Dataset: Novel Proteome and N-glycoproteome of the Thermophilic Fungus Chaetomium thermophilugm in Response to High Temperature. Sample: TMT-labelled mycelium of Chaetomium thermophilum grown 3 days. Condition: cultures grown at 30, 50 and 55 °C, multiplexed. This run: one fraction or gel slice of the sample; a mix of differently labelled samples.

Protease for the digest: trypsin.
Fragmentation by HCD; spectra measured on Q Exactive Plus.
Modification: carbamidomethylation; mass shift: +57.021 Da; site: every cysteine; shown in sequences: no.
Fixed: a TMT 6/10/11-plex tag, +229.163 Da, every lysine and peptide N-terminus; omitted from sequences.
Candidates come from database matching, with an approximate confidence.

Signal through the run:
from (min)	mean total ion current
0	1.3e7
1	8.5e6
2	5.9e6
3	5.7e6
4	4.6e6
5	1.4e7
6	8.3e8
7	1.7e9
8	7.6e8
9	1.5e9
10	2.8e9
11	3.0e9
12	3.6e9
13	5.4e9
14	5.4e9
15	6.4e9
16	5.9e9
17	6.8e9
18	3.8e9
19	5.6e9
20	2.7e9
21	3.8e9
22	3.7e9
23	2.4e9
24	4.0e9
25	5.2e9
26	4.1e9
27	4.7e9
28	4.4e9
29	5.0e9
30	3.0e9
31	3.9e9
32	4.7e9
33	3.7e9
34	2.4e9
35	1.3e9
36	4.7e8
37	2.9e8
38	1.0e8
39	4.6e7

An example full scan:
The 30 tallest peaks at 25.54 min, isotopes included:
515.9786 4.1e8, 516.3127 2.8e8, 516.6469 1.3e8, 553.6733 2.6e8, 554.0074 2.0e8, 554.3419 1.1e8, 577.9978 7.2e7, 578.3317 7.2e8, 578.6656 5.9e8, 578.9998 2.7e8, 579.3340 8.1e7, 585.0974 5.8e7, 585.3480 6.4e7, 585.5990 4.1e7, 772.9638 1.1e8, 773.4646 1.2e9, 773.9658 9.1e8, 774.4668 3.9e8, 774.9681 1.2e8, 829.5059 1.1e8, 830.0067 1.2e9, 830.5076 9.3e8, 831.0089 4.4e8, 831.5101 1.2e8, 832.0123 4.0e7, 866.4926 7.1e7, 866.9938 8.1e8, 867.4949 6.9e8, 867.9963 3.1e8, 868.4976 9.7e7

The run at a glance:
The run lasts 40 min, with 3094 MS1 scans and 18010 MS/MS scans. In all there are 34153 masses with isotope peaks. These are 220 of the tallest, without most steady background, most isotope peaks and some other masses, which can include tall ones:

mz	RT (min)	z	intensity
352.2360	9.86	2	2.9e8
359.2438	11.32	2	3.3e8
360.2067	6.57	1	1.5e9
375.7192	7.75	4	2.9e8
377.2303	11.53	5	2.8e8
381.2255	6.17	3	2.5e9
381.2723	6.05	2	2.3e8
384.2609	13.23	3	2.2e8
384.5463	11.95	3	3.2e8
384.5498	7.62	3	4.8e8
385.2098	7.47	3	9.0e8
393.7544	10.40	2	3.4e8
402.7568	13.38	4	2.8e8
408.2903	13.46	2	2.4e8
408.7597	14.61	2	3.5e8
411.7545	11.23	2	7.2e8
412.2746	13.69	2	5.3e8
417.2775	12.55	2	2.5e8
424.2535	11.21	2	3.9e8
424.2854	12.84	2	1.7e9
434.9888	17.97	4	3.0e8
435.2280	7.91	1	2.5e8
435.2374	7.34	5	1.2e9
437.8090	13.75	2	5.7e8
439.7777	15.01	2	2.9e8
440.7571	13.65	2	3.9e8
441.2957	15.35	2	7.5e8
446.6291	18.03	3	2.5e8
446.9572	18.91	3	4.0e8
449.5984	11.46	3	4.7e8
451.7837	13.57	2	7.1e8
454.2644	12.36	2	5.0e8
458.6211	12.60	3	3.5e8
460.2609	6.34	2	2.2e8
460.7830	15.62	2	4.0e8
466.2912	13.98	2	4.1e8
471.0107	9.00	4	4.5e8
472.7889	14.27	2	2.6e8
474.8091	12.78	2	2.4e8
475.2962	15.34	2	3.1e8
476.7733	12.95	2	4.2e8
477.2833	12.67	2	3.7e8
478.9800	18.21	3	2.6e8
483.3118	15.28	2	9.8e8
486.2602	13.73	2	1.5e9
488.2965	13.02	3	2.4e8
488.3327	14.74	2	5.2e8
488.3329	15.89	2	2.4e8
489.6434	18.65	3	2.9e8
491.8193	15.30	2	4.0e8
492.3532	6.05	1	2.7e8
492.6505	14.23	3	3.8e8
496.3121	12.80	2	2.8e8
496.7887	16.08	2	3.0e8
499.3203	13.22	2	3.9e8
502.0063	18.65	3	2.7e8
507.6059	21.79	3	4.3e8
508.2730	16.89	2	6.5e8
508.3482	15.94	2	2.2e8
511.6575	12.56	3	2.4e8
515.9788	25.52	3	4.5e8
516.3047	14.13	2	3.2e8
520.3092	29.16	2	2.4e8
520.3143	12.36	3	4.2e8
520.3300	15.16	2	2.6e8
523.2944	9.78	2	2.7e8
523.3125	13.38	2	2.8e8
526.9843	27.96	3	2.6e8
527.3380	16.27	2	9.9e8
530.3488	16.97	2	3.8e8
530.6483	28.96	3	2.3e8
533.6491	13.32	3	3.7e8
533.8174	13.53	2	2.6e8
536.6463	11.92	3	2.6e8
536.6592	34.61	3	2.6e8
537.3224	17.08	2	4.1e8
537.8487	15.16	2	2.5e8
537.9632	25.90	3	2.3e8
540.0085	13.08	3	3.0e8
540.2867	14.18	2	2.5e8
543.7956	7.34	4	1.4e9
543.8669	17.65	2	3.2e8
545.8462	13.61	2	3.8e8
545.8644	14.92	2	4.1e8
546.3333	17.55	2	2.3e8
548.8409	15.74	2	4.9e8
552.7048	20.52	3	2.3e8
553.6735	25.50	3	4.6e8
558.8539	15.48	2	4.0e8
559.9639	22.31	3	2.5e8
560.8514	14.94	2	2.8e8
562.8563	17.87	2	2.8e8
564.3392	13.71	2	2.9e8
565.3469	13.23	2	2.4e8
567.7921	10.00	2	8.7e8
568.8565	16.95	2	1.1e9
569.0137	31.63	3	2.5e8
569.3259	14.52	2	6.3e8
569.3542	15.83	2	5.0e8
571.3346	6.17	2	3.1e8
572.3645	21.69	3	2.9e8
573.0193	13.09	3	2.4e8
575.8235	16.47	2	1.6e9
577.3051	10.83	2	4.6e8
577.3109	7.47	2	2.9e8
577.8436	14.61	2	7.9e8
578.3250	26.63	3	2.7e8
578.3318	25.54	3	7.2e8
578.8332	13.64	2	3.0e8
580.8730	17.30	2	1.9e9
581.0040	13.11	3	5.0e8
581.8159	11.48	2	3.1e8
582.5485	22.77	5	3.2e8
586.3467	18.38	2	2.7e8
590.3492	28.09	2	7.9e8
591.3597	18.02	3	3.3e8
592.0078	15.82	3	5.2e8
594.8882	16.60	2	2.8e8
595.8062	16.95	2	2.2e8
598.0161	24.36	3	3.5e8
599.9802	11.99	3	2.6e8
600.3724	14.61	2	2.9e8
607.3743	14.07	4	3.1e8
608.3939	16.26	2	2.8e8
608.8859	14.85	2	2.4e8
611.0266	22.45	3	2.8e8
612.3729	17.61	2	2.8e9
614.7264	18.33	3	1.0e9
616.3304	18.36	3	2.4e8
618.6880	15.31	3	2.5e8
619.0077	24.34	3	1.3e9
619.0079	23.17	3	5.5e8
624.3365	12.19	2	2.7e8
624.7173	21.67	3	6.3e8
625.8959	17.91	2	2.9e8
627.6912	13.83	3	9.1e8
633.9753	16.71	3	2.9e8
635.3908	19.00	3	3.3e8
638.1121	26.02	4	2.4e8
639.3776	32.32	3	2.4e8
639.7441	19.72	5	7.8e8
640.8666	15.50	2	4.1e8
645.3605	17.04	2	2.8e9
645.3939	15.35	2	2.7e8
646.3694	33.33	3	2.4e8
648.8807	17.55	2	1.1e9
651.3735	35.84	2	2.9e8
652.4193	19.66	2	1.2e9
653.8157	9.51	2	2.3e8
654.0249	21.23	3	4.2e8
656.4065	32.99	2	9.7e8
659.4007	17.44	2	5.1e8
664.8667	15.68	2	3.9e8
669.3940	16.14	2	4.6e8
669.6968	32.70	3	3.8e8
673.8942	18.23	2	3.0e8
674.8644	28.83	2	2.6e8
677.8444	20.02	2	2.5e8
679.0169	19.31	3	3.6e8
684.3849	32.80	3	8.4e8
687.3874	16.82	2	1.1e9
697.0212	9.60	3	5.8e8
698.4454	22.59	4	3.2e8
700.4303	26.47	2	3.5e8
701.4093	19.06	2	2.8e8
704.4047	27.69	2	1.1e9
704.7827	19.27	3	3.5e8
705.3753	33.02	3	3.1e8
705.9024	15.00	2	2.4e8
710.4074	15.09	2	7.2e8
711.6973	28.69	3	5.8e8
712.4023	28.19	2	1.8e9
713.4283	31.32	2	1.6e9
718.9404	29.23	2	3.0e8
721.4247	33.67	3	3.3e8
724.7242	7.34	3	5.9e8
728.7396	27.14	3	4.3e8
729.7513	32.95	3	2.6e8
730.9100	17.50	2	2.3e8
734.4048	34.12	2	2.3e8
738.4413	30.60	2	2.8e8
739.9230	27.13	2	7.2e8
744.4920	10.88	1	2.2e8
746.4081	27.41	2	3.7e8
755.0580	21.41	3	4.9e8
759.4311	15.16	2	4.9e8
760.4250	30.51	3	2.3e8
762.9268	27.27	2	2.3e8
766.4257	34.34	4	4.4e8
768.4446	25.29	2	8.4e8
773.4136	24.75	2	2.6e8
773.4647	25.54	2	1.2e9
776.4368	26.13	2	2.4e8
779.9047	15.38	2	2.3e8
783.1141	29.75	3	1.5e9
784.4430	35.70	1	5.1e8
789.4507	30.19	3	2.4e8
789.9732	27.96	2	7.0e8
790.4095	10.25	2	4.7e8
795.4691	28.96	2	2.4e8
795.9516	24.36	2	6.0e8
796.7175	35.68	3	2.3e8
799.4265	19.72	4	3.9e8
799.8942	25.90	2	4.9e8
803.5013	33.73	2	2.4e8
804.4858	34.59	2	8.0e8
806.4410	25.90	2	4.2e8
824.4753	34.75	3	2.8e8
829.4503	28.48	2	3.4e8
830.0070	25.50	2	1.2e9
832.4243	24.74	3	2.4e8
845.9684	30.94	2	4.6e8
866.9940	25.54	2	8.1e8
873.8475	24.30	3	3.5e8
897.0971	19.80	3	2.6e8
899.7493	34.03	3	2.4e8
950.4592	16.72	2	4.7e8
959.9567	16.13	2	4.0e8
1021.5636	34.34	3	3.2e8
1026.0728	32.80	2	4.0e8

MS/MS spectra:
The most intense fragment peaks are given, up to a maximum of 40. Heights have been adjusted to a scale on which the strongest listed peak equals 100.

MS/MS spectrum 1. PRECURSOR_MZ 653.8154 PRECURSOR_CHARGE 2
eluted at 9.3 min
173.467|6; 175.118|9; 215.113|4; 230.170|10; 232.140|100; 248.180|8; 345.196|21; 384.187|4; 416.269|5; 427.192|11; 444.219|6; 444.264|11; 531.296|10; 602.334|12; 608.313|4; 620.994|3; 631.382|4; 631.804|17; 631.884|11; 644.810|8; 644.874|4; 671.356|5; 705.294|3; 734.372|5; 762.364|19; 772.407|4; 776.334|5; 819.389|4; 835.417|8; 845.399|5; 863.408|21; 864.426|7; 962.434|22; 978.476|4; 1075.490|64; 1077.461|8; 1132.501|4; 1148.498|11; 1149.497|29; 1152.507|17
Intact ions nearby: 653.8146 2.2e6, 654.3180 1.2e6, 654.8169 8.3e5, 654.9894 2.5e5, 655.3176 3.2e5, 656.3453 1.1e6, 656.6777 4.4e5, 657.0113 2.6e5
Proposed peptide: DVSACTPDGR
Match confidence: 99%
Not ruled out: none
Protein: Peroxidase (CTHT_0054130, G0SBM7, Chaetomium thermophilum)
Ions assigned: y1 = 175.118, y2-NH3 = 215.113, cleaved tag = 230.170, y2 = 232.140, b1 = 345.196, a2 = 416.269, y4-NH3 = 427.192, y4 = 444.219, b2 = 444.264, b3 = 531.296, b4 = 602.334, precursor-H2O++ = 644.810, y6 = 705.294, a5 = 734.372, b5 = 762.364, y7 = 776.334, a6 = 835.417, b6-H2O = 845.399, b6 = 863.408, y9 = 962.434, b8 = 1075.490

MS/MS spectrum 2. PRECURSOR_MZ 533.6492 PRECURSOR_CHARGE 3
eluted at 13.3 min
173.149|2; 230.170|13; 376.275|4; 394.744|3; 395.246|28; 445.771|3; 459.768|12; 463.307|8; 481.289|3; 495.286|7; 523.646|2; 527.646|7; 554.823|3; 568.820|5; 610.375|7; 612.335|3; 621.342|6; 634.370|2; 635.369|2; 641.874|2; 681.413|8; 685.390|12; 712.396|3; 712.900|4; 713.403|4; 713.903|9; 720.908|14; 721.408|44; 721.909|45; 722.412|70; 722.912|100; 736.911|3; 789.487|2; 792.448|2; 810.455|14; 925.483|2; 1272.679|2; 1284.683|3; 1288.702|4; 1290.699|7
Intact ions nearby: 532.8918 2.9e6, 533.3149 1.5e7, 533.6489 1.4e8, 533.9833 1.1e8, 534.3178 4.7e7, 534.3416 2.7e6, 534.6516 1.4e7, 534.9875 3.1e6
Proposed peptide: SKDEAFSK
Match confidence: 99%
Not ruled out: none
Protein: Ribosome-associated molecular chaperone SSB1 (SSB1, G0SCU5, Chaetomium thermophilum)
Ions assigned: cleaved tag = 230.170, y1 = 376.275, b3++ = 395.246, b4++ = 459.768, y2 = 463.307, b5++ = 495.286, precursor-H2O+++ = 527.646, b6++ = 568.820, y3 = 610.375, b7++ = 612.335, y7++ = 641.874, y4 = 681.413, b3 = 789.487, y5-H2O = 792.448, y5 = 810.455, y6 = 925.483

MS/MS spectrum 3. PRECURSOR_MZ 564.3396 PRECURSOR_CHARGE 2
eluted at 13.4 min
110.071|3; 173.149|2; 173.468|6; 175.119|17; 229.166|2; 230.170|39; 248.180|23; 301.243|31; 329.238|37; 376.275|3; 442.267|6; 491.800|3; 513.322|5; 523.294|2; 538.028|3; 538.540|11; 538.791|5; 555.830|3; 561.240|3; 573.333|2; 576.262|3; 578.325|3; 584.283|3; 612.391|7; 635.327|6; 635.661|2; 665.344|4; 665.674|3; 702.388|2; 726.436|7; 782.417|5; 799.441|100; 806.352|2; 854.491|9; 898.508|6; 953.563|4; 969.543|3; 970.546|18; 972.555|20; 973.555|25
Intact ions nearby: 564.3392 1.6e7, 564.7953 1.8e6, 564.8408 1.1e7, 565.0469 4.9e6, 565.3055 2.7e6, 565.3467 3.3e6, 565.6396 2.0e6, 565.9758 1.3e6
Proposed peptide: VPSVNQVR
Match confidence: 99%
Not ruled out: none
Protein: Citrate synthase (CTHT_0010810, G0S0Q0, Chaetomium thermophilum)
Ions assigned: y1 = 175.119, cleaved tag = 230.170, a1 = 301.243, b1 = 329.238, b3 = 513.322, precursor-NH3++ = 555.830, b4 = 612.391, y6 = 702.388, b5 = 726.436, y7-NH3 = 782.417, y7 = 799.441, b6 = 854.491, b7 = 953.563

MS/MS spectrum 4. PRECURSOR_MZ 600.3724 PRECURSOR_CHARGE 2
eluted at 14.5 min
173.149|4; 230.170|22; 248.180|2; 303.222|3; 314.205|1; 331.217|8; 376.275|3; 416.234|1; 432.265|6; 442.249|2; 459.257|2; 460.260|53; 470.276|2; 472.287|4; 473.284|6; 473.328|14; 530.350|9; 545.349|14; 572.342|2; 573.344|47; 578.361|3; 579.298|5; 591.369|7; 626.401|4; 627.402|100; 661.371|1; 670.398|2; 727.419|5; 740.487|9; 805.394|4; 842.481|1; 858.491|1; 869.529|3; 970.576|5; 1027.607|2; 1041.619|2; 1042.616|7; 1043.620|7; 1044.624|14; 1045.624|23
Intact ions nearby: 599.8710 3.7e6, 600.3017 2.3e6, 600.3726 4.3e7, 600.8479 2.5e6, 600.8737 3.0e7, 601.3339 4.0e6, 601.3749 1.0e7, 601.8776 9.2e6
Proposed peptide: TEIPGPK
Match confidence: 99%
Not ruled out: none
Protein: 4-aminobutyrate aminotransferase (CTHT_0025770, G0S677, Chaetomium thermophilum)
Ions assigned: cleaved tag = 230.170, a1 = 303.222, y4++ = 314.205, b1 = 331.217, y1 = 376.275, a2 = 432.265, b2-H2O = 442.249, b2 = 460.260, y2 = 473.328, y3 = 530.350, a3 = 545.349, b3 = 573.344, precursor-H2O++ = 591.369, y4 = 627.402, b4 = 670.398, b5 = 727.419, y5 = 740.487, y6 = 869.529

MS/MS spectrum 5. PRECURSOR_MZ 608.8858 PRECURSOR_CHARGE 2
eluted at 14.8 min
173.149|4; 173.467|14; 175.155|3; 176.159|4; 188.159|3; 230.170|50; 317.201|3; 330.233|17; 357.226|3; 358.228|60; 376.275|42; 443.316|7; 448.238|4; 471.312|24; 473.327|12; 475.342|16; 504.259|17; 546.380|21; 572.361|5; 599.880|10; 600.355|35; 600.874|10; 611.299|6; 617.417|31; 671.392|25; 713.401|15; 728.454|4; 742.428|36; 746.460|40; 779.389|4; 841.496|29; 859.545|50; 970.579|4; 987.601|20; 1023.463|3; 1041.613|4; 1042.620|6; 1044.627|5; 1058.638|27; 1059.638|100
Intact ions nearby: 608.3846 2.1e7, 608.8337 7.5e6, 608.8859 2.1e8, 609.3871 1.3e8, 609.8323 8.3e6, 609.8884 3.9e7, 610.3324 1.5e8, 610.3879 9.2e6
Proposed peptide: QIEAAVK
Match confidence: 99%
Not ruled out: none
Protein: Aspartate aminotransferase (CTHT_0000600, G0RYU4, Chaetomium thermophilum)
Ions assigned: cleaved tag = 230.170, a1 = 330.233, b1 = 358.228, y1 = 376.275, a2 = 443.316, b2 = 471.312, y2 = 475.342, y3 = 546.380, a3 = 572.361, precursor-H2O++ = 599.880, b3 = 600.355, y4 = 617.417, b4 = 671.392, y5-H2O = 728.454, b5 = 742.428, y5 = 746.460, b6 = 841.496, y6 = 859.545

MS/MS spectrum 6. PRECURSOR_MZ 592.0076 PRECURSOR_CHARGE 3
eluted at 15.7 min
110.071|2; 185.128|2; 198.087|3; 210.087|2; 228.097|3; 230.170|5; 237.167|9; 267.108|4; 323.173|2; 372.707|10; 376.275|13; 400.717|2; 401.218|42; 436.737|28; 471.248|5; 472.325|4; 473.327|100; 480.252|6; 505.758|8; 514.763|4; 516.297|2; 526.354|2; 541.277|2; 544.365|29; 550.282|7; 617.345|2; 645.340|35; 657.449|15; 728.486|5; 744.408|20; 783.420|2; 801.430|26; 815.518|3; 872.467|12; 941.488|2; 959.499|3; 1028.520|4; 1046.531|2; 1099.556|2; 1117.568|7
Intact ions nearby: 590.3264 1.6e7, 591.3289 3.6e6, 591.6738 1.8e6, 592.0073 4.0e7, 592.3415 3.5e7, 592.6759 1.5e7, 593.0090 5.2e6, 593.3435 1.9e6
Proposed peptide: ATGGEVGASSALAPK
Match confidence: 99%
Not ruled out: none
Protein: 60S ribosomal protein L12-like protein (CTHT_0066380, G0SGH8, Chaetomium thermophilum)
Ions assigned: AL internal = 185.128, cleaved tag = 230.170, y2++ = 237.167, y1 = 376.275, y2 = 473.327, b4 = 516.297, y3-H2O = 526.354, y3 = 544.365, a5 = 617.345, b5 = 645.340, y4 = 657.449, y5 = 728.486, b6 = 744.408, b7-H2O = 783.420, b7 = 801.430, y6 = 815.518, b8 = 872.467, b9-H2O = 941.488, b9 = 959.499, b10-H2O = 1028.520, b10 = 1046.531, b11-H2O = 1099.556, b11 = 1117.568

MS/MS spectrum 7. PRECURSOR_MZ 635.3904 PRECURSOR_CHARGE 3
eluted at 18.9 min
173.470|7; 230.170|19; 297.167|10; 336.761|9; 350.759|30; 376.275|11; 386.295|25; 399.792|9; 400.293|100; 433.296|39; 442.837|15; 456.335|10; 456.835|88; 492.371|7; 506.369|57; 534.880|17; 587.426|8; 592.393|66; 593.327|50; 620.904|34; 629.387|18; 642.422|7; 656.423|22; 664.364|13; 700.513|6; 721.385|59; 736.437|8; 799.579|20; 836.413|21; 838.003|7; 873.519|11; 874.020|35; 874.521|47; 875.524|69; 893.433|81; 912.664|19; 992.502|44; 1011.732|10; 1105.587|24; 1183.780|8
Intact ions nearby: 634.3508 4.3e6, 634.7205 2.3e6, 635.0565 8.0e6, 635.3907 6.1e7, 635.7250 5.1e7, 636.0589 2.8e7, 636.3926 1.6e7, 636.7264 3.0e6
Proposed peptide: KLVIVGDGACGK
Match confidence: 99%
Not ruled out: none
Protein: GTP-binding protein rho1-like protein (CTHT_0013650, G0S1H8, Chaetomium thermophilum)
Ions assigned: cleaved tag = 230.170, y3++ = 297.167, b2++ = 350.759, y1 = 376.275, b3++ = 400.293, y2 = 433.296, b4++ = 456.835, b5++ = 506.369, b6++ = 534.880, b1 = 587.426, b7++ = 592.393, y3 = 593.327, b8++ = 620.904, precursor-H2O+++ = 629.387, b9++ = 656.423, y4 = 664.364, b2 = 700.513, y5 = 721.385, b10++ = 736.437, b3 = 799.579, y6 = 836.413, y7 = 893.433, b4 = 912.664, y8 = 992.502, b5 = 1011.732, y9 = 1105.587, b7 = 1183.780

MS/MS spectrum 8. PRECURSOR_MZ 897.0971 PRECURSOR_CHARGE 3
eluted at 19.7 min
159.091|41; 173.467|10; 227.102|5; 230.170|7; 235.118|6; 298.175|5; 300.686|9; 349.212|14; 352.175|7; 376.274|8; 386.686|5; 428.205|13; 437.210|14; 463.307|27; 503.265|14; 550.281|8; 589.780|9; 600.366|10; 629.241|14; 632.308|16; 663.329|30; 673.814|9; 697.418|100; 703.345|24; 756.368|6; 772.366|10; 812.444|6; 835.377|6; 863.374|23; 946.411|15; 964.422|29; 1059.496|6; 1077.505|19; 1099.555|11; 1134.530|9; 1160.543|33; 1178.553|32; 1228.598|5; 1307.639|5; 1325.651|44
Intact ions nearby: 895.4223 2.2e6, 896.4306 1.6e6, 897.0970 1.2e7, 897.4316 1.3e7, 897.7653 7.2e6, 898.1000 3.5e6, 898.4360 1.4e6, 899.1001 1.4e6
Proposed peptide: SADEACTLTWPEGTEDPHSK
Match confidence: 99%
Not ruled out: none
Protein: Elongation factor Tu (CTHT_0065730, G0SGB5, Chaetomium thermophilum)
Ions assigned: immonium W = 159.091, PE internal = 227.102, cleaved tag = 230.170, PH internal = 235.118, y3++ = 300.686, y4++ = 349.212, y1 = 376.274, y2 = 463.307, b3 = 503.265, y8++ = 550.281, y3 = 600.366, PEGTED internal = 629.241, b4 = 632.308, y10++ = 663.329, y4 = 697.418, b5 = 703.345, y11++ = 756.368, y5 = 812.444, a6 = 835.377, b6 = 863.374, b7-H2O = 946.411, b7 = 964.422, b8-H2O = 1059.496, b8 = 1077.505, y8 = 1099.555, b9-H2O = 1160.543, b9 = 1178.553, y9 = 1228.598, y10-H2O = 1307.639, y10 = 1325.651

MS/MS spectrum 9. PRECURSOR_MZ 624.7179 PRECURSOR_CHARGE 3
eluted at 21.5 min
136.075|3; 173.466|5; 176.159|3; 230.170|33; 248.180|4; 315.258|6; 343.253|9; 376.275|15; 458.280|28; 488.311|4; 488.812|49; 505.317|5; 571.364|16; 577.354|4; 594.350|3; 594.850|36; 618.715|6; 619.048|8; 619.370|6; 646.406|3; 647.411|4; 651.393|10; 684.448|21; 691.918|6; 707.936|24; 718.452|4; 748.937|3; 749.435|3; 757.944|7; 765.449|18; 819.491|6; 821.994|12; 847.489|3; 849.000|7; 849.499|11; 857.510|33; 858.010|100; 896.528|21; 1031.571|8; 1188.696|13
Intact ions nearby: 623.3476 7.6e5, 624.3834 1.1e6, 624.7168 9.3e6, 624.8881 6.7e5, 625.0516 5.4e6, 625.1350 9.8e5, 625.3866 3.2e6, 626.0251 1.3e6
Proposed peptide: IDIIPDKENK
Match confidence: 99%
Not ruled out: none
Protein: Heat shock protein hsp90-like protein (CTHT_0068330, G0SH15, Chaetomium thermophilum)
Ions assigned: cleaved tag = 230.170, a1 = 315.258, b1 = 343.253, y1 = 376.275, b2 = 458.280, y4++ = 488.812, b3 = 571.364, y6++ = 594.850, precursor-H2O+++ = 618.715, precursor-NH3+++ = 619.048, y7++ = 651.393, b4 = 684.448, b8++ = 691.918, y8++ = 707.936, b9++ = 748.937, b9++ M+1 = 749.435, y9++ = 765.449, b6 = 896.528, y6 = 1188.696

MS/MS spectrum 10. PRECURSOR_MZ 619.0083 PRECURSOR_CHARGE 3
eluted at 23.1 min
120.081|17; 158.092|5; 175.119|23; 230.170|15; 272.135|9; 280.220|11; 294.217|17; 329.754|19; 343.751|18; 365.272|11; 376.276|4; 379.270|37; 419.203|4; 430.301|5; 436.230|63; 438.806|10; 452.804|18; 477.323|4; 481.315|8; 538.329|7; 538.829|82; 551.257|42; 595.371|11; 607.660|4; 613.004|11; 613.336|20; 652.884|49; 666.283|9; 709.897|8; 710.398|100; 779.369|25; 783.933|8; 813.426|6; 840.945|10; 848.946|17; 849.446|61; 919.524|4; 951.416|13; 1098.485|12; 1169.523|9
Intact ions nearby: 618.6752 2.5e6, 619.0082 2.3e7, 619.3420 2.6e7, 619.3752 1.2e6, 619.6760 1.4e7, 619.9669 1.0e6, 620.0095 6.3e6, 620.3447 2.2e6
Proposed peptide: KVAFGDIDDFNR
Match confidence: 99%
Not ruled out: none
Protein: Glucanase (CTHT_0031000, G0S477, Chaetomium thermophilum)
Ions assigned: immonium F = 120.081, y1-NH3 = 158.092, y1 = 175.119, cleaved tag = 230.170, y2-NH3 = 272.135, b1++ = 294.217, b2++ = 343.751, b3++ = 379.270, y3-NH3 = 419.203, y3 = 436.230, b4++ = 452.804, b5++ = 481.315, b6++ = 538.829, y4 = 551.257, b7++ = 595.371, precursor-H2O+++ = 613.004, precursor-NH3+++ = 613.336, b8++ = 652.884, y5 = 666.283, b9++ = 710.398, y6 = 779.369, b10++ = 783.933, b11++ = 840.945, y8 = 951.416, y9 = 1098.485, y10 = 1169.523

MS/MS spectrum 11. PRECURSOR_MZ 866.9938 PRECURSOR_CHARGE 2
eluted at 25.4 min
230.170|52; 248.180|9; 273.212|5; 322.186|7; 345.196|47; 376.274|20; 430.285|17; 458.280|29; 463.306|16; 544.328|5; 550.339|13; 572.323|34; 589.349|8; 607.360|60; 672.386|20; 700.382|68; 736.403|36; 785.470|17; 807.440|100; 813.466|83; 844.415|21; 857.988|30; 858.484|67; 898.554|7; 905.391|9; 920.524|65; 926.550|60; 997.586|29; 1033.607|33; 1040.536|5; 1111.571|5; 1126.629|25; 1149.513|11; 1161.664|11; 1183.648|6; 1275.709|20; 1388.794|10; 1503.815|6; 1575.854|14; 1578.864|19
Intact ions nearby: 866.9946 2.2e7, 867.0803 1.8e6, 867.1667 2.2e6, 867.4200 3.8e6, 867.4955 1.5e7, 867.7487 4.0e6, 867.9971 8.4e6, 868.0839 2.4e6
Proposed peptide: DINQLIAEGSSK
Match confidence: 99%
Not ruled out: none
Protein: 60S acidic ribosomal protein P2-like protein (CTHT_0009060, G0S079, Chaetomium thermophilum)
Ions assigned: cleaved tag = 230.170, b1 = 345.196, y1 = 376.274, a2 = 430.285, b2 = 458.280, y2 = 463.306, a3 = 544.328, y3 = 550.339, b3 = 572.323, y4-H2O = 589.349, y4 = 607.360, a4 = 672.386, b4 = 700.382, y5 = 736.403, a5 = 785.470, y6 = 807.440, b5 = 813.466, precursor-H2O++ = 857.988, precursor-NH3++ = 858.484, a6 = 898.554, y7 = 920.524, b6 = 926.550, b7 = 997.586, y8 = 1033.607, b8 = 1126.629, y9 = 1161.664, b9 = 1183.648, y10 = 1275.709, y11 = 1388.794
Apparently also in the isolation window: NWEGQPVAPNQPFPCNPDFR (3+), giving y2 = 322.186, b5 = 844.415, y7 = 905.391, b7 = 1040.536, b8 = 1111.571, y9 = 1149.513

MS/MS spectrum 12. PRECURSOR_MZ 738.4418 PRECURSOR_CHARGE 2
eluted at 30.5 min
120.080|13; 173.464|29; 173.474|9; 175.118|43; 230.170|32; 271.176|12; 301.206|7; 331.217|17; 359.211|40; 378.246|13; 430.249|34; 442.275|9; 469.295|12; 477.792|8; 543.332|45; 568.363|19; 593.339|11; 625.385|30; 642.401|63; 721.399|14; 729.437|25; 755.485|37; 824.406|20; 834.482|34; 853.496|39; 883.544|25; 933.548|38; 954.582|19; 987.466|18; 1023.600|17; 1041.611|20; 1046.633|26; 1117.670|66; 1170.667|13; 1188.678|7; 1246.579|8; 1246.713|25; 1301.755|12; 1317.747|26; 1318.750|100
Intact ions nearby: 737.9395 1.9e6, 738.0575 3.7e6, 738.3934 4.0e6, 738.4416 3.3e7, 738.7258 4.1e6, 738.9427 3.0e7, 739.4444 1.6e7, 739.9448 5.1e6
Proposed peptide: EALVLQASFLR
Match confidence: 99%
Not ruled out: none
Protein: Cytochrome b-c1 complex subunit 2, mitochondrial (CTHT_0007240, G0RYM7, Chaetomium thermophilum)
Ions assigned: immonium F = 120.080, y1 = 175.118, cleaved tag = 230.170, y2-NH3 = 271.176, a1 = 331.217, b1 = 359.211, b2 = 430.249, b3 = 543.332, y5 = 593.339, b4 = 642.401, y6 = 721.399, precursor-H2O++ = 729.437, b5 = 755.485, y7 = 834.482, b6 = 883.544, y8 = 933.548, b7 = 954.582, b8-H2O = 1023.600, b8 = 1041.611, y9 = 1046.633, y10 = 1117.670, b9-H2O = 1170.667, b9 = 1188.678, b10 = 1301.755
Apparently also in the isolation window: APAVGIDLGTTYSCVGVFR (3+), giving b3 = 469.295, b4 = 568.363, b5 = 625.385, y7 = 824.406, b7 = 853.496, y8 = 987.466, y11 = 1246.579

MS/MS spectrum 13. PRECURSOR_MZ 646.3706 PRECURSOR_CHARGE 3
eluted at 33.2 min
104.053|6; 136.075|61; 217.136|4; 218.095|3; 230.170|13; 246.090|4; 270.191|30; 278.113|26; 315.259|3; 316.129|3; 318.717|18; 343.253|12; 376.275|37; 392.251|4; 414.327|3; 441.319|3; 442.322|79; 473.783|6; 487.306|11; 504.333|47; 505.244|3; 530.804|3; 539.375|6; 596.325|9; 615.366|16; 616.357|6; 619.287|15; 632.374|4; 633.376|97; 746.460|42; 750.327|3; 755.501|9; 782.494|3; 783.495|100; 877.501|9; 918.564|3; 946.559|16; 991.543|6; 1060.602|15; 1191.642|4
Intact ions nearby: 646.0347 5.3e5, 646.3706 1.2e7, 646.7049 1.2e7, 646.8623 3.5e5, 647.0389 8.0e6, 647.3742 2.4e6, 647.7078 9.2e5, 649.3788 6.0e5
Proposed peptide: IVPPFYNMIEQK
Match confidence: 99%
Not ruled out: none
Protein: Aspartic-type endopeptidase-like protein (CTHT_0016370, G0S288, Chaetomium thermophilum)
Ions assigned: immonium M = 104.053, immonium Y = 136.075, NM-CO internal = 218.095, cleaved tag = 230.170, NM internal = 246.090, YN internal = 278.113, a1 = 315.259, b1 = 343.253, y1 = 376.275, a2 = 414.327, b2 = 442.322, y2-NH3 = 487.306, y2 = 504.333, PPFY internal = 505.244, b3 = 539.375, y3-H2O = 615.366, PPFYN internal = 619.287, y3 = 633.376, y4 = 746.460, PPFYNM internal = 750.327, a5 = 755.501, b5 = 783.495, y5 = 877.501, a6 = 918.564, b6 = 946.559, y6 = 991.543, b7 = 1060.602, b8 = 1191.642

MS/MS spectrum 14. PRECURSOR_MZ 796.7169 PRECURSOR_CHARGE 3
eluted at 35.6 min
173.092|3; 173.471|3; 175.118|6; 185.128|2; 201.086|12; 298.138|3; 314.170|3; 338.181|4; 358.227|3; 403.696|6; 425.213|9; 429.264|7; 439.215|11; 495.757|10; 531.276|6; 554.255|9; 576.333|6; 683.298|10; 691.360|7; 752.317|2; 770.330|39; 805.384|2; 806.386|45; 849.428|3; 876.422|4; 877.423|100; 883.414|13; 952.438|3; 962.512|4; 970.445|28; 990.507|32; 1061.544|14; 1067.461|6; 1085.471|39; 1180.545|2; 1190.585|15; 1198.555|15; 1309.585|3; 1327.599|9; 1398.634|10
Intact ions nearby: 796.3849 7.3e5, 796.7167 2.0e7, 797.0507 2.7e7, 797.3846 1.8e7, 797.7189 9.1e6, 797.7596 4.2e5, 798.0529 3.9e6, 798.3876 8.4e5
Proposed peptide: QAFDDAIAELDSLSEESYR
Match confidence: 99%
Not ruled out: none
Protein: 14-3-3 domain-containing protein (CTHT_0054160, G0SBN0, Chaetomium thermophilum)
Ions assigned: AE-CO internal = 173.092, y1 = 175.118, AI internal = 185.128, AE internal = 201.086, IAE internal = 314.170, y2 = 338.181, b1 = 358.227, y3 = 425.213, b2 = 429.264, y4 = 554.255, b3 = 576.333, y5 = 683.298, b4 = 691.360, y6-H2O = 752.317, y6 = 770.330, b5 = 806.386, a6 = 849.428, b6 = 877.423, y7 = 883.414, y8-H2O = 952.438, a7 = 962.512, y8 = 970.445, b7 = 990.507, b8 = 1061.544, y9-H2O = 1067.461, y9 = 1085.471, y10-H2O = 1180.545, b9 = 1190.585, y10 = 1198.555, y11-H2O = 1309.585, y11 = 1327.599, y12 = 1398.634

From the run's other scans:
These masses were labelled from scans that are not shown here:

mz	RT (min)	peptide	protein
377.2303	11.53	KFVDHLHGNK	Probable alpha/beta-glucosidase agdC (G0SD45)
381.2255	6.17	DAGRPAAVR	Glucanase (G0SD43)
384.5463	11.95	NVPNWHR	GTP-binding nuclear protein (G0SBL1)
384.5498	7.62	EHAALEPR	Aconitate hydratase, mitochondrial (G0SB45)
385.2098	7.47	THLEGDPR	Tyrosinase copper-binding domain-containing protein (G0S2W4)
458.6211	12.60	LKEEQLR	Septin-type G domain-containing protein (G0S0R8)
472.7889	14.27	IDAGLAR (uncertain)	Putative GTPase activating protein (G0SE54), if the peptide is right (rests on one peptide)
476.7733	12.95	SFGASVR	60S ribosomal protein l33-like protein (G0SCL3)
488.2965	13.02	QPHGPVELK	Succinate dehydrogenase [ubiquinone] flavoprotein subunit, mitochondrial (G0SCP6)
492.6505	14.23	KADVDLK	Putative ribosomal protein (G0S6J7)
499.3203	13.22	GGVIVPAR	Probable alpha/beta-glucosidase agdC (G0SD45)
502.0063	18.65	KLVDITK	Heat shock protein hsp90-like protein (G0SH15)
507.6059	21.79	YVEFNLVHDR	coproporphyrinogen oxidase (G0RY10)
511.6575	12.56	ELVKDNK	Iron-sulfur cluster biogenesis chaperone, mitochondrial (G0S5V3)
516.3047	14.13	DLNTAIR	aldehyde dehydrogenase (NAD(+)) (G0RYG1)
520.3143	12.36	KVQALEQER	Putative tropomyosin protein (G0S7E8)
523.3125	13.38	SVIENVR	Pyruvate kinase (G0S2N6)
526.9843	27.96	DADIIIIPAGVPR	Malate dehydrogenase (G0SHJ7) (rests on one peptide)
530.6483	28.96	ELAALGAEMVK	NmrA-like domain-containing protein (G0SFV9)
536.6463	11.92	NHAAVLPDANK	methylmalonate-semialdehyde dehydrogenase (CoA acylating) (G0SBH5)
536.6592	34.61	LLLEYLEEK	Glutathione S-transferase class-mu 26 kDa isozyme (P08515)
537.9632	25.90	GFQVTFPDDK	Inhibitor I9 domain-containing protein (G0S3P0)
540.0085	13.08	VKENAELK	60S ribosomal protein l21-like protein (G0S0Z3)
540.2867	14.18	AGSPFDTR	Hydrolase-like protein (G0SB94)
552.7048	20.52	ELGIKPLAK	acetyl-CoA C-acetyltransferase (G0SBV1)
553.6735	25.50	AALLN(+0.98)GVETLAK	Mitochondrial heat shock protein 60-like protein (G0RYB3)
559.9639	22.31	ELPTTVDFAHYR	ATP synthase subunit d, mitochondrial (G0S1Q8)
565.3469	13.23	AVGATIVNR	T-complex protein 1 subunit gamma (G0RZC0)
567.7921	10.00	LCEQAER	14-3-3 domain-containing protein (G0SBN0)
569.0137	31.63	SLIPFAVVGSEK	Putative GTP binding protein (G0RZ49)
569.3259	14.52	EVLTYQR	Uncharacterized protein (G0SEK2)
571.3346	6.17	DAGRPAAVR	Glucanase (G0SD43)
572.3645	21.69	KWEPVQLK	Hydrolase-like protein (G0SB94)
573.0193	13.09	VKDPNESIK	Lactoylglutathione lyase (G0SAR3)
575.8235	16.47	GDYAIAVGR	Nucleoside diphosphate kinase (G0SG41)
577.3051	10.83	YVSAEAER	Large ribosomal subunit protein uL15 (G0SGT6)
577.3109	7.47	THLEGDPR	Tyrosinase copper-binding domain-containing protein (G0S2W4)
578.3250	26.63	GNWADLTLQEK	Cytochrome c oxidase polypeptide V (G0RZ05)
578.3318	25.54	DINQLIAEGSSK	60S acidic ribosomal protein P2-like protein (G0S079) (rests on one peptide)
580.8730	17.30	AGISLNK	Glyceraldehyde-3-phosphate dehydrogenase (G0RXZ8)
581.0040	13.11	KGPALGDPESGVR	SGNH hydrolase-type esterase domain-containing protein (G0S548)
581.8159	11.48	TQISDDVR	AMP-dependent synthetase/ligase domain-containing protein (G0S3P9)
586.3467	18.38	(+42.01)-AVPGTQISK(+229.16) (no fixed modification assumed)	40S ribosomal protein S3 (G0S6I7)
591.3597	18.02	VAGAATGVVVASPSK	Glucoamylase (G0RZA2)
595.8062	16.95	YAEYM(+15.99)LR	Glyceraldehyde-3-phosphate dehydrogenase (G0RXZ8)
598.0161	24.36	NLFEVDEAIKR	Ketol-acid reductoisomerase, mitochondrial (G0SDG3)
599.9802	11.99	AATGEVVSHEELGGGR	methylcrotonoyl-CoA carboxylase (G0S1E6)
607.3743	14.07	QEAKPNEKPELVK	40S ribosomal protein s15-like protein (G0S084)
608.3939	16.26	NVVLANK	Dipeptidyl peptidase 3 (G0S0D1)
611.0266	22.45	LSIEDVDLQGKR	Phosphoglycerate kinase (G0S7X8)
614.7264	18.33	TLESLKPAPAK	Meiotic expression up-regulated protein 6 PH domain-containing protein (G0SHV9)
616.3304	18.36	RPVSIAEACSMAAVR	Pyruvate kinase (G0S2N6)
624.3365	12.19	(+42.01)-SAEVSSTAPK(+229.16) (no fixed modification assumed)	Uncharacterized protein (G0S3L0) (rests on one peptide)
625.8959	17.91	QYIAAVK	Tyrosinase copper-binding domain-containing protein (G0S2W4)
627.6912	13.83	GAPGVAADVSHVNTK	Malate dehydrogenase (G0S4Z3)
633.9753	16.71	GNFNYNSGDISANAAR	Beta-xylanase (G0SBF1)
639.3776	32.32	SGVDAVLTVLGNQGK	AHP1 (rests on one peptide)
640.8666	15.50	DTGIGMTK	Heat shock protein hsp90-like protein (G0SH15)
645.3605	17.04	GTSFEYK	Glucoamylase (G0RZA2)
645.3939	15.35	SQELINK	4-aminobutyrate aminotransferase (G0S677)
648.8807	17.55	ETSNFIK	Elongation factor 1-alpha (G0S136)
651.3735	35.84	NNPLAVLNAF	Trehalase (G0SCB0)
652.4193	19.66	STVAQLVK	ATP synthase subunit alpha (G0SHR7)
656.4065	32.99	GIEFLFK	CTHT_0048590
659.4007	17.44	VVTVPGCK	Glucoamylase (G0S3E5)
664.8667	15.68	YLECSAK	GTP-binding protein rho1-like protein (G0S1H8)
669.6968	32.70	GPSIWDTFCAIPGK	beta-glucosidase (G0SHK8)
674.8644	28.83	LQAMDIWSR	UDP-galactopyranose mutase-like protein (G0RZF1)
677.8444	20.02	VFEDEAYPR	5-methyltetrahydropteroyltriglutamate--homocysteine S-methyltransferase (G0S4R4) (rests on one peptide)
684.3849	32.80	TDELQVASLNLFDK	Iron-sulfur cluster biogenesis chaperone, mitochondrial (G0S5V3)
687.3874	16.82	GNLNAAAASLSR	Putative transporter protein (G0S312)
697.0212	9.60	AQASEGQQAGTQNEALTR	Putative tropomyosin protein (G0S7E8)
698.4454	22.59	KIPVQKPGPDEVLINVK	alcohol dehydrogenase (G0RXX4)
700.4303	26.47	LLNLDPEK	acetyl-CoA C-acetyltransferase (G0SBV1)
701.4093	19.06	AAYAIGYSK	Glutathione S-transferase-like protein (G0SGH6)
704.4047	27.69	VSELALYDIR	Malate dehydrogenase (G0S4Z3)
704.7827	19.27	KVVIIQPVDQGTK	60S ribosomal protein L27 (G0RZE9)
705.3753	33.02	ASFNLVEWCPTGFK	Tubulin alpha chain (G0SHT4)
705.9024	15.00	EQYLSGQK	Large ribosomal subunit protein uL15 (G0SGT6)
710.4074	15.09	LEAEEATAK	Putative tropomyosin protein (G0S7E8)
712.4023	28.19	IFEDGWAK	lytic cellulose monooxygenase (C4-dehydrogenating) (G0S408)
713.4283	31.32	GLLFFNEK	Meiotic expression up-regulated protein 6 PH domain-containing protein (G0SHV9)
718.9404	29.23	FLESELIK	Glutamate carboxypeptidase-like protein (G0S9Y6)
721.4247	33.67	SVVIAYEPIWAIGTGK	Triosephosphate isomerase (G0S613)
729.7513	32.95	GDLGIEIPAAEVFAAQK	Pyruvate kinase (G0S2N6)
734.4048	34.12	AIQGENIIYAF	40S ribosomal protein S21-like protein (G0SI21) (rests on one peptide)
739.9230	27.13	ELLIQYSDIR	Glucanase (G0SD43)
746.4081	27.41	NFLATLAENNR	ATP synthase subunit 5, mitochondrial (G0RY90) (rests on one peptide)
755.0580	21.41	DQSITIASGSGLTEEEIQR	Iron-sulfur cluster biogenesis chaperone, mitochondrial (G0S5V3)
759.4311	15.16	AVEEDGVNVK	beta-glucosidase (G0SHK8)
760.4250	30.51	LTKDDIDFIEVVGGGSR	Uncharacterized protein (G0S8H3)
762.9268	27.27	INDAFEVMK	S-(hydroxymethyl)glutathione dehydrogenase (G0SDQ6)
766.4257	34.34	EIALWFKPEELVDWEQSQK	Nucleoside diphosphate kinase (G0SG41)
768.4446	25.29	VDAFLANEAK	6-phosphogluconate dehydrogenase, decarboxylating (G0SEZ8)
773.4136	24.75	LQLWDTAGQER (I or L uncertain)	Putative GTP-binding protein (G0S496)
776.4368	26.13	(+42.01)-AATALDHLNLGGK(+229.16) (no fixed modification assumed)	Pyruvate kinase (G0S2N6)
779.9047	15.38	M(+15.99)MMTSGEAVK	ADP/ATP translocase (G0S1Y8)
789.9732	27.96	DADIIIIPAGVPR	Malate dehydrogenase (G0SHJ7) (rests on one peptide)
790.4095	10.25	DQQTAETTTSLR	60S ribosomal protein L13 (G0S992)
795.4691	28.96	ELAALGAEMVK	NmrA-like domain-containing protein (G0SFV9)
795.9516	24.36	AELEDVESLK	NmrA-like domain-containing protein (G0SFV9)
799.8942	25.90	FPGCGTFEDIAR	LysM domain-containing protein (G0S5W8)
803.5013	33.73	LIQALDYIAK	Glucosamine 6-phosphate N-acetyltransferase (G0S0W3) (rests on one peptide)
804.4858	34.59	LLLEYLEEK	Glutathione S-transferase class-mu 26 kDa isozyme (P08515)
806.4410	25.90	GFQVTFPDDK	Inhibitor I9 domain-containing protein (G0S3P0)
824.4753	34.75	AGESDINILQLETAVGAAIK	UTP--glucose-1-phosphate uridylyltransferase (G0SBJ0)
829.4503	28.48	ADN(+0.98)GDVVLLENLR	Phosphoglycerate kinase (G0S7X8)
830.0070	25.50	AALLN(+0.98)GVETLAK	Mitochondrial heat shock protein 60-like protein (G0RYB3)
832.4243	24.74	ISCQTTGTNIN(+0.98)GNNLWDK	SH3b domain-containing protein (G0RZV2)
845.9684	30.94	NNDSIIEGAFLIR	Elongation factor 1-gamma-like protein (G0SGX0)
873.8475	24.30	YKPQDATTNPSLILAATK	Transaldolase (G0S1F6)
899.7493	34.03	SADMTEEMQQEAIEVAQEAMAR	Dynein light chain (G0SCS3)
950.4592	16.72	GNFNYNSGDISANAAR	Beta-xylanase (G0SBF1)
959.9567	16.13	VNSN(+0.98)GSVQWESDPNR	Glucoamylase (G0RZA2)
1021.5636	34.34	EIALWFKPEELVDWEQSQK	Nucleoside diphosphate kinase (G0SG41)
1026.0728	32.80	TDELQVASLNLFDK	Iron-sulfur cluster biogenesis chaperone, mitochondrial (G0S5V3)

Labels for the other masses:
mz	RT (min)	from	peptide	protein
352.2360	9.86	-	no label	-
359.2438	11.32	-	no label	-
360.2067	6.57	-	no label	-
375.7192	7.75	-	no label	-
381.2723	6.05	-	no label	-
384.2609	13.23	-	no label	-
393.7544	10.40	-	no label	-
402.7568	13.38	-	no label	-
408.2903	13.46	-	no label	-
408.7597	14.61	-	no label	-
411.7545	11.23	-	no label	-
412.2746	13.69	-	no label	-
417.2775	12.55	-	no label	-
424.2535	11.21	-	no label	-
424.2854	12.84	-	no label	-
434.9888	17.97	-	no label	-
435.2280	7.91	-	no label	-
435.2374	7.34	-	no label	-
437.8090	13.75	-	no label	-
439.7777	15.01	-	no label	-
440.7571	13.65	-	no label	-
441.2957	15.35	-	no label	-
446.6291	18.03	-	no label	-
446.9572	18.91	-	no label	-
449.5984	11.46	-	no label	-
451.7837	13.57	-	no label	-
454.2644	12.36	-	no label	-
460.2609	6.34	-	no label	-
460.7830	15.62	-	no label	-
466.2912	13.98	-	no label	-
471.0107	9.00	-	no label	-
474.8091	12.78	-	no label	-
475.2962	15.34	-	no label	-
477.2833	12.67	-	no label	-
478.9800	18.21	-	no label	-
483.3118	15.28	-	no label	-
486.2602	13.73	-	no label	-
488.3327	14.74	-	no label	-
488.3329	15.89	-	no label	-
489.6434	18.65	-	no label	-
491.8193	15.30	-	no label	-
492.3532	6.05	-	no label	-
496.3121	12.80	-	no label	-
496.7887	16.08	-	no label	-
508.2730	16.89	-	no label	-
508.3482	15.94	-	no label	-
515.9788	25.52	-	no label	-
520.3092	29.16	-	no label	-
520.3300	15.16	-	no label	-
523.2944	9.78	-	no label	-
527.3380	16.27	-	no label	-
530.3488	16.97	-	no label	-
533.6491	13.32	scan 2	SKDEAFSK	SSB1
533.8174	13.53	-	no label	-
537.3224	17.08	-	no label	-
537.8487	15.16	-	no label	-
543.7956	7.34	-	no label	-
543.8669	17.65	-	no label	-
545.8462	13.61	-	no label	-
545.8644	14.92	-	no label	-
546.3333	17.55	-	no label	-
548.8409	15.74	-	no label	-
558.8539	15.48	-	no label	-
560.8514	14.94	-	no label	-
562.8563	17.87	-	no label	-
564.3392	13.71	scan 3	VPSVNQVR	Citrate synthase (G0S0Q0)
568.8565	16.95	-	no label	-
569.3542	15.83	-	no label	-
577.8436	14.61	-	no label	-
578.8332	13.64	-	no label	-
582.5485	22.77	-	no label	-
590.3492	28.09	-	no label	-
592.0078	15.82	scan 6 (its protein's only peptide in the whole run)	ATGGEVGASSALAPK	60S ribosomal protein L12-like protein (G0SGH8) (rests on one peptide)
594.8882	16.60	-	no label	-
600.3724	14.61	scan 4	TEIPGPK	4-aminobutyrate aminotransferase (G0S677)
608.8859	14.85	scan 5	QIEAAVK	Aspartate aminotransferase (G0RYU4)
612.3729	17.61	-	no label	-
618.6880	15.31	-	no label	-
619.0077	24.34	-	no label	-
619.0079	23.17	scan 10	KVAFGDIDDFNR	Glucanase (G0S477)
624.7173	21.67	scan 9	IDIIPDKENK	Heat shock protein hsp90-like protein (G0SH15)
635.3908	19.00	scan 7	KLVIVGDGACGK	GTP-binding protein rho1-like protein (G0S1H8)
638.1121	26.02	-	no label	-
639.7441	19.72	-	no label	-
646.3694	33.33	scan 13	IVPPFYNMIEQK	Aspartic-type endopeptidase-like protein (G0S288)
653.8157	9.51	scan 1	DVSACTPDGR	Peroxidase (G0SBM7)
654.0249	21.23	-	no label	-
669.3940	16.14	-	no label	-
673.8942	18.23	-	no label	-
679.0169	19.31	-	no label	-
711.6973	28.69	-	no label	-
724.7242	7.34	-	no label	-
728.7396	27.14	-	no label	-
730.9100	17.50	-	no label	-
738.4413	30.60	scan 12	EALVLQASFLR	Cytochrome b-c1 complex subunit 2, mitochondrial (G0RYM7)
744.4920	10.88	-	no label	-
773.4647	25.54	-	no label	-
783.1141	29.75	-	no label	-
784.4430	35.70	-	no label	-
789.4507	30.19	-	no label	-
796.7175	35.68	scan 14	QAFDDAIAELDSLSEESYR	14-3-3 domain-containing protein (G0SBN0)
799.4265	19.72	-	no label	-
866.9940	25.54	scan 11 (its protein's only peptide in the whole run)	DINQLIAEGSSK	60S acidic ribosomal protein P2-like protein (G0S079) (rests on one peptide)
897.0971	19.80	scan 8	SADEACTLTWPEGTEDPHSK	Elongation factor Tu (G0SGB5)

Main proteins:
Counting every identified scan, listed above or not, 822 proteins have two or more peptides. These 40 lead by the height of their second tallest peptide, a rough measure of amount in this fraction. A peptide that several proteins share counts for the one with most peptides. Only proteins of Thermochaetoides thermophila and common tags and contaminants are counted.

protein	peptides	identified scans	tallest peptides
Glyceraldehyde-3-phosphate dehydrogenase (CTHT_0004880, G0RXZ8, Chaetomium thermophilum)	13	28	1.9e9 1.6e9 2.2e8
Meiotic expression up-regulated protein 6 PH domain-containing protein (CTHT_0073550, G0SHV9, Chaetomium thermophilum)	5	17	1.6e9 1.0e9 9.9e6
Malate dehydrogenase (CTHT_0032190, G0S4Z3, Chaetomium thermophilum)	5	14	1.1e9 9.1e8 8.5e6
Putative tropomyosin protein (CTHT_0027890, G0S7E8, Chaetomium thermophilum)	3	11	7.2e8 5.8e8 4.2e8
Iron-sulfur cluster biogenesis chaperone, mitochondrial (CTHT_0033740, G0S5V3, Chaetomium thermophilum)	11	35	8.4e8 4.9e8 2.4e8
60S ribosomal protein L13 (CTHT_0045000, G0S992, Chaetomium thermophilum)	3	9	5.0e8 4.7e8 9.6e7
Heat shock protein hsp90-like protein (CTHT_0068330, G0SH15, Chaetomium thermophilum)	11	29	6.3e8 4.1e8 2.7e8
Glucoamylase (CTHT_0002240, G0RZA2, Chaetomium thermophilum)	22	46	2.8e9 4.0e8 3.3e8
beta-glucosidase (CTHT_0070390, G0SHK8, Chaetomium thermophilum)	11	24	4.9e8 3.8e8 1.7e8
GTP-binding protein rho1-like protein (CTHT_0013650, G0S1H8, Chaetomium thermophilum)	3	9	3.9e8 3.3e8 7.7e6
Nucleoside diphosphate kinase (CTHT_0064950, G0SG41, Chaetomium thermophilum)	2	11	1.6e9 3.2e8
Glucanase (CTHT_0050750, G0SD43, Chaetomium thermophilum)	6	12	7.2e8 3.1e8 7.3e6
Tyrosinase copper-binding domain-containing protein (CTHT_0018720, G0S2W4, Chaetomium thermophilum)	4	9	9.0e8 2.9e8 5.5e6
Probable alpha/beta-glucosidase agdC (CTHT_0050770, G0SD45, Chaetomium thermophilum)	7	13	3.9e8 2.8e8 1.4e8
Phosphoglycerate kinase (CTHT_0037370, G0S7X8, Chaetomium thermophilum)	7	12	3.4e8 2.8e8 4.8e7
4-aminobutyrate aminotransferase (CTHT_0025770, G0S677, Chaetomium thermophilum)	6	10	2.9e8 2.7e8 1.5e7
Pyruvate kinase (CTHT_0017880, G0S2N6, Chaetomium thermophilum)	8	22	2.8e8 2.6e8 2.4e8
Hydrolase-like protein (CTHT_0049390, G0SB94, Chaetomium thermophilum)	4	4	2.9e8 2.5e8 6.7e6
NmrA-like domain-containing protein (CTHT_0072310, G0SFV9, Chaetomium thermophilum)	4	11	6.0e8 2.4e8 5.4e7
Large ribosomal subunit protein uL15 (CTHT_0067510, G0SGT6, Chaetomium thermophilum)	2	3	4.6e8 2.4e8
ADP/ATP translocase (CTHT_0015330, G0S1Y8, Chaetomium thermophilum)	4	13	7.5e8 2.3e8 2.0e8
14-3-3 domain-containing protein (CTHT_0054160, G0SBN0, Chaetomium thermophilum)	5	9	8.7e8 2.3e8 1.2e7
acetyl-CoA C-acetyltransferase (CTHT_0054890, G0SBV1, Chaetomium thermophilum)	2	4	3.5e8 2.3e8
40S ribosomal protein S3 (CTHT_0026360, G0S6I7, Chaetomium thermophilum)	4	4	2.7e8 2.2e8 3.8e6
Tubulin alpha chain (CTHT_0073290, G0SHT4, Chaetomium thermophilum)	4	12	3.1e8 1.9e8 1.2e7
Ribosome-associated molecular chaperone SSB1 (SSB1, G0SCU5, Chaetomium thermophilum)	4	7	3.7e8 1.9e8 9.5e5
40S ribosomal protein S26 (CTHT_0018830, G0S2X4, Chaetomium thermophilum)	2	6	2.1e8 1.9e8
Glucanase (CTHT_0031000, G0S477, Chaetomium thermophilum)	17	32	5.5e8 1.8e8 6.1e7
L-glutamate gamma-semialdehyde dehydrogenase (CTHT_0060010, G0SEX2, Chaetomium thermophilum)	6	11	2.1e8 1.8e8 7.6e7
ATP synthase subunit alpha (CTHT_0073120, G0SHR7, Chaetomium thermophilum)	12	18	1.2e9 1.7e8 1.1e8
ATP synthase subunit d, mitochondrial (CTHT_0014470, G0S1Q8, Chaetomium thermophilum)	2	5	2.5e8 1.7e8
NAD-specific glutamate dehydrogenase (CTHT_0027020, G0S6V6, Chaetomium thermophilum)	6	13	1.9e8 1.6e8 1.5e8
Glucoamylase (CTHT_0020730, G0S3E5, Chaetomium thermophilum)	6	9	5.1e8 1.5e8 7.9e6
Actin (CTHT_0062070, G0SE15, Chaetomium thermophilum)	6	8	1.7e8 1.5e8 6.9e6
NADP-dependent oxidoreductase domain-containing protein (CTHT_0073980, G0SI00, Chaetomium thermophilum)	4	7	1.5e8 1.5e8 1.0e7
Beta-xylanase (CTHT_0050050, G0SBF1, Chaetomium thermophilum)	5	19	4.7e8 1.4e8 3.3e7
Isocitrate dehydrogenase [NADP] (CTHT_0046180, G0S9K2, Chaetomium thermophilum)	5	12	2.0e8 1.4e8 9.3e7
Dihydrolipoyllysine-residue acetyltransferase component of pyruvate dehydrogenase complex, mitochondrial (CTHT_0032020, G0S4X6, Chaetomium thermophilum)	5	7	1.6e8 1.4e8 1.2e8
Nuclear movement protein nudC (CTHT_0060780, G0SF47, Chaetomium thermophilum)	3	4	1.5e8 1.4e8 2.2e6
Aconitate hydratase, mitochondrial (CTHT_0048840, G0SB45, Chaetomium thermophilum)	9	15	4.8e8 1.3e8 1.0e7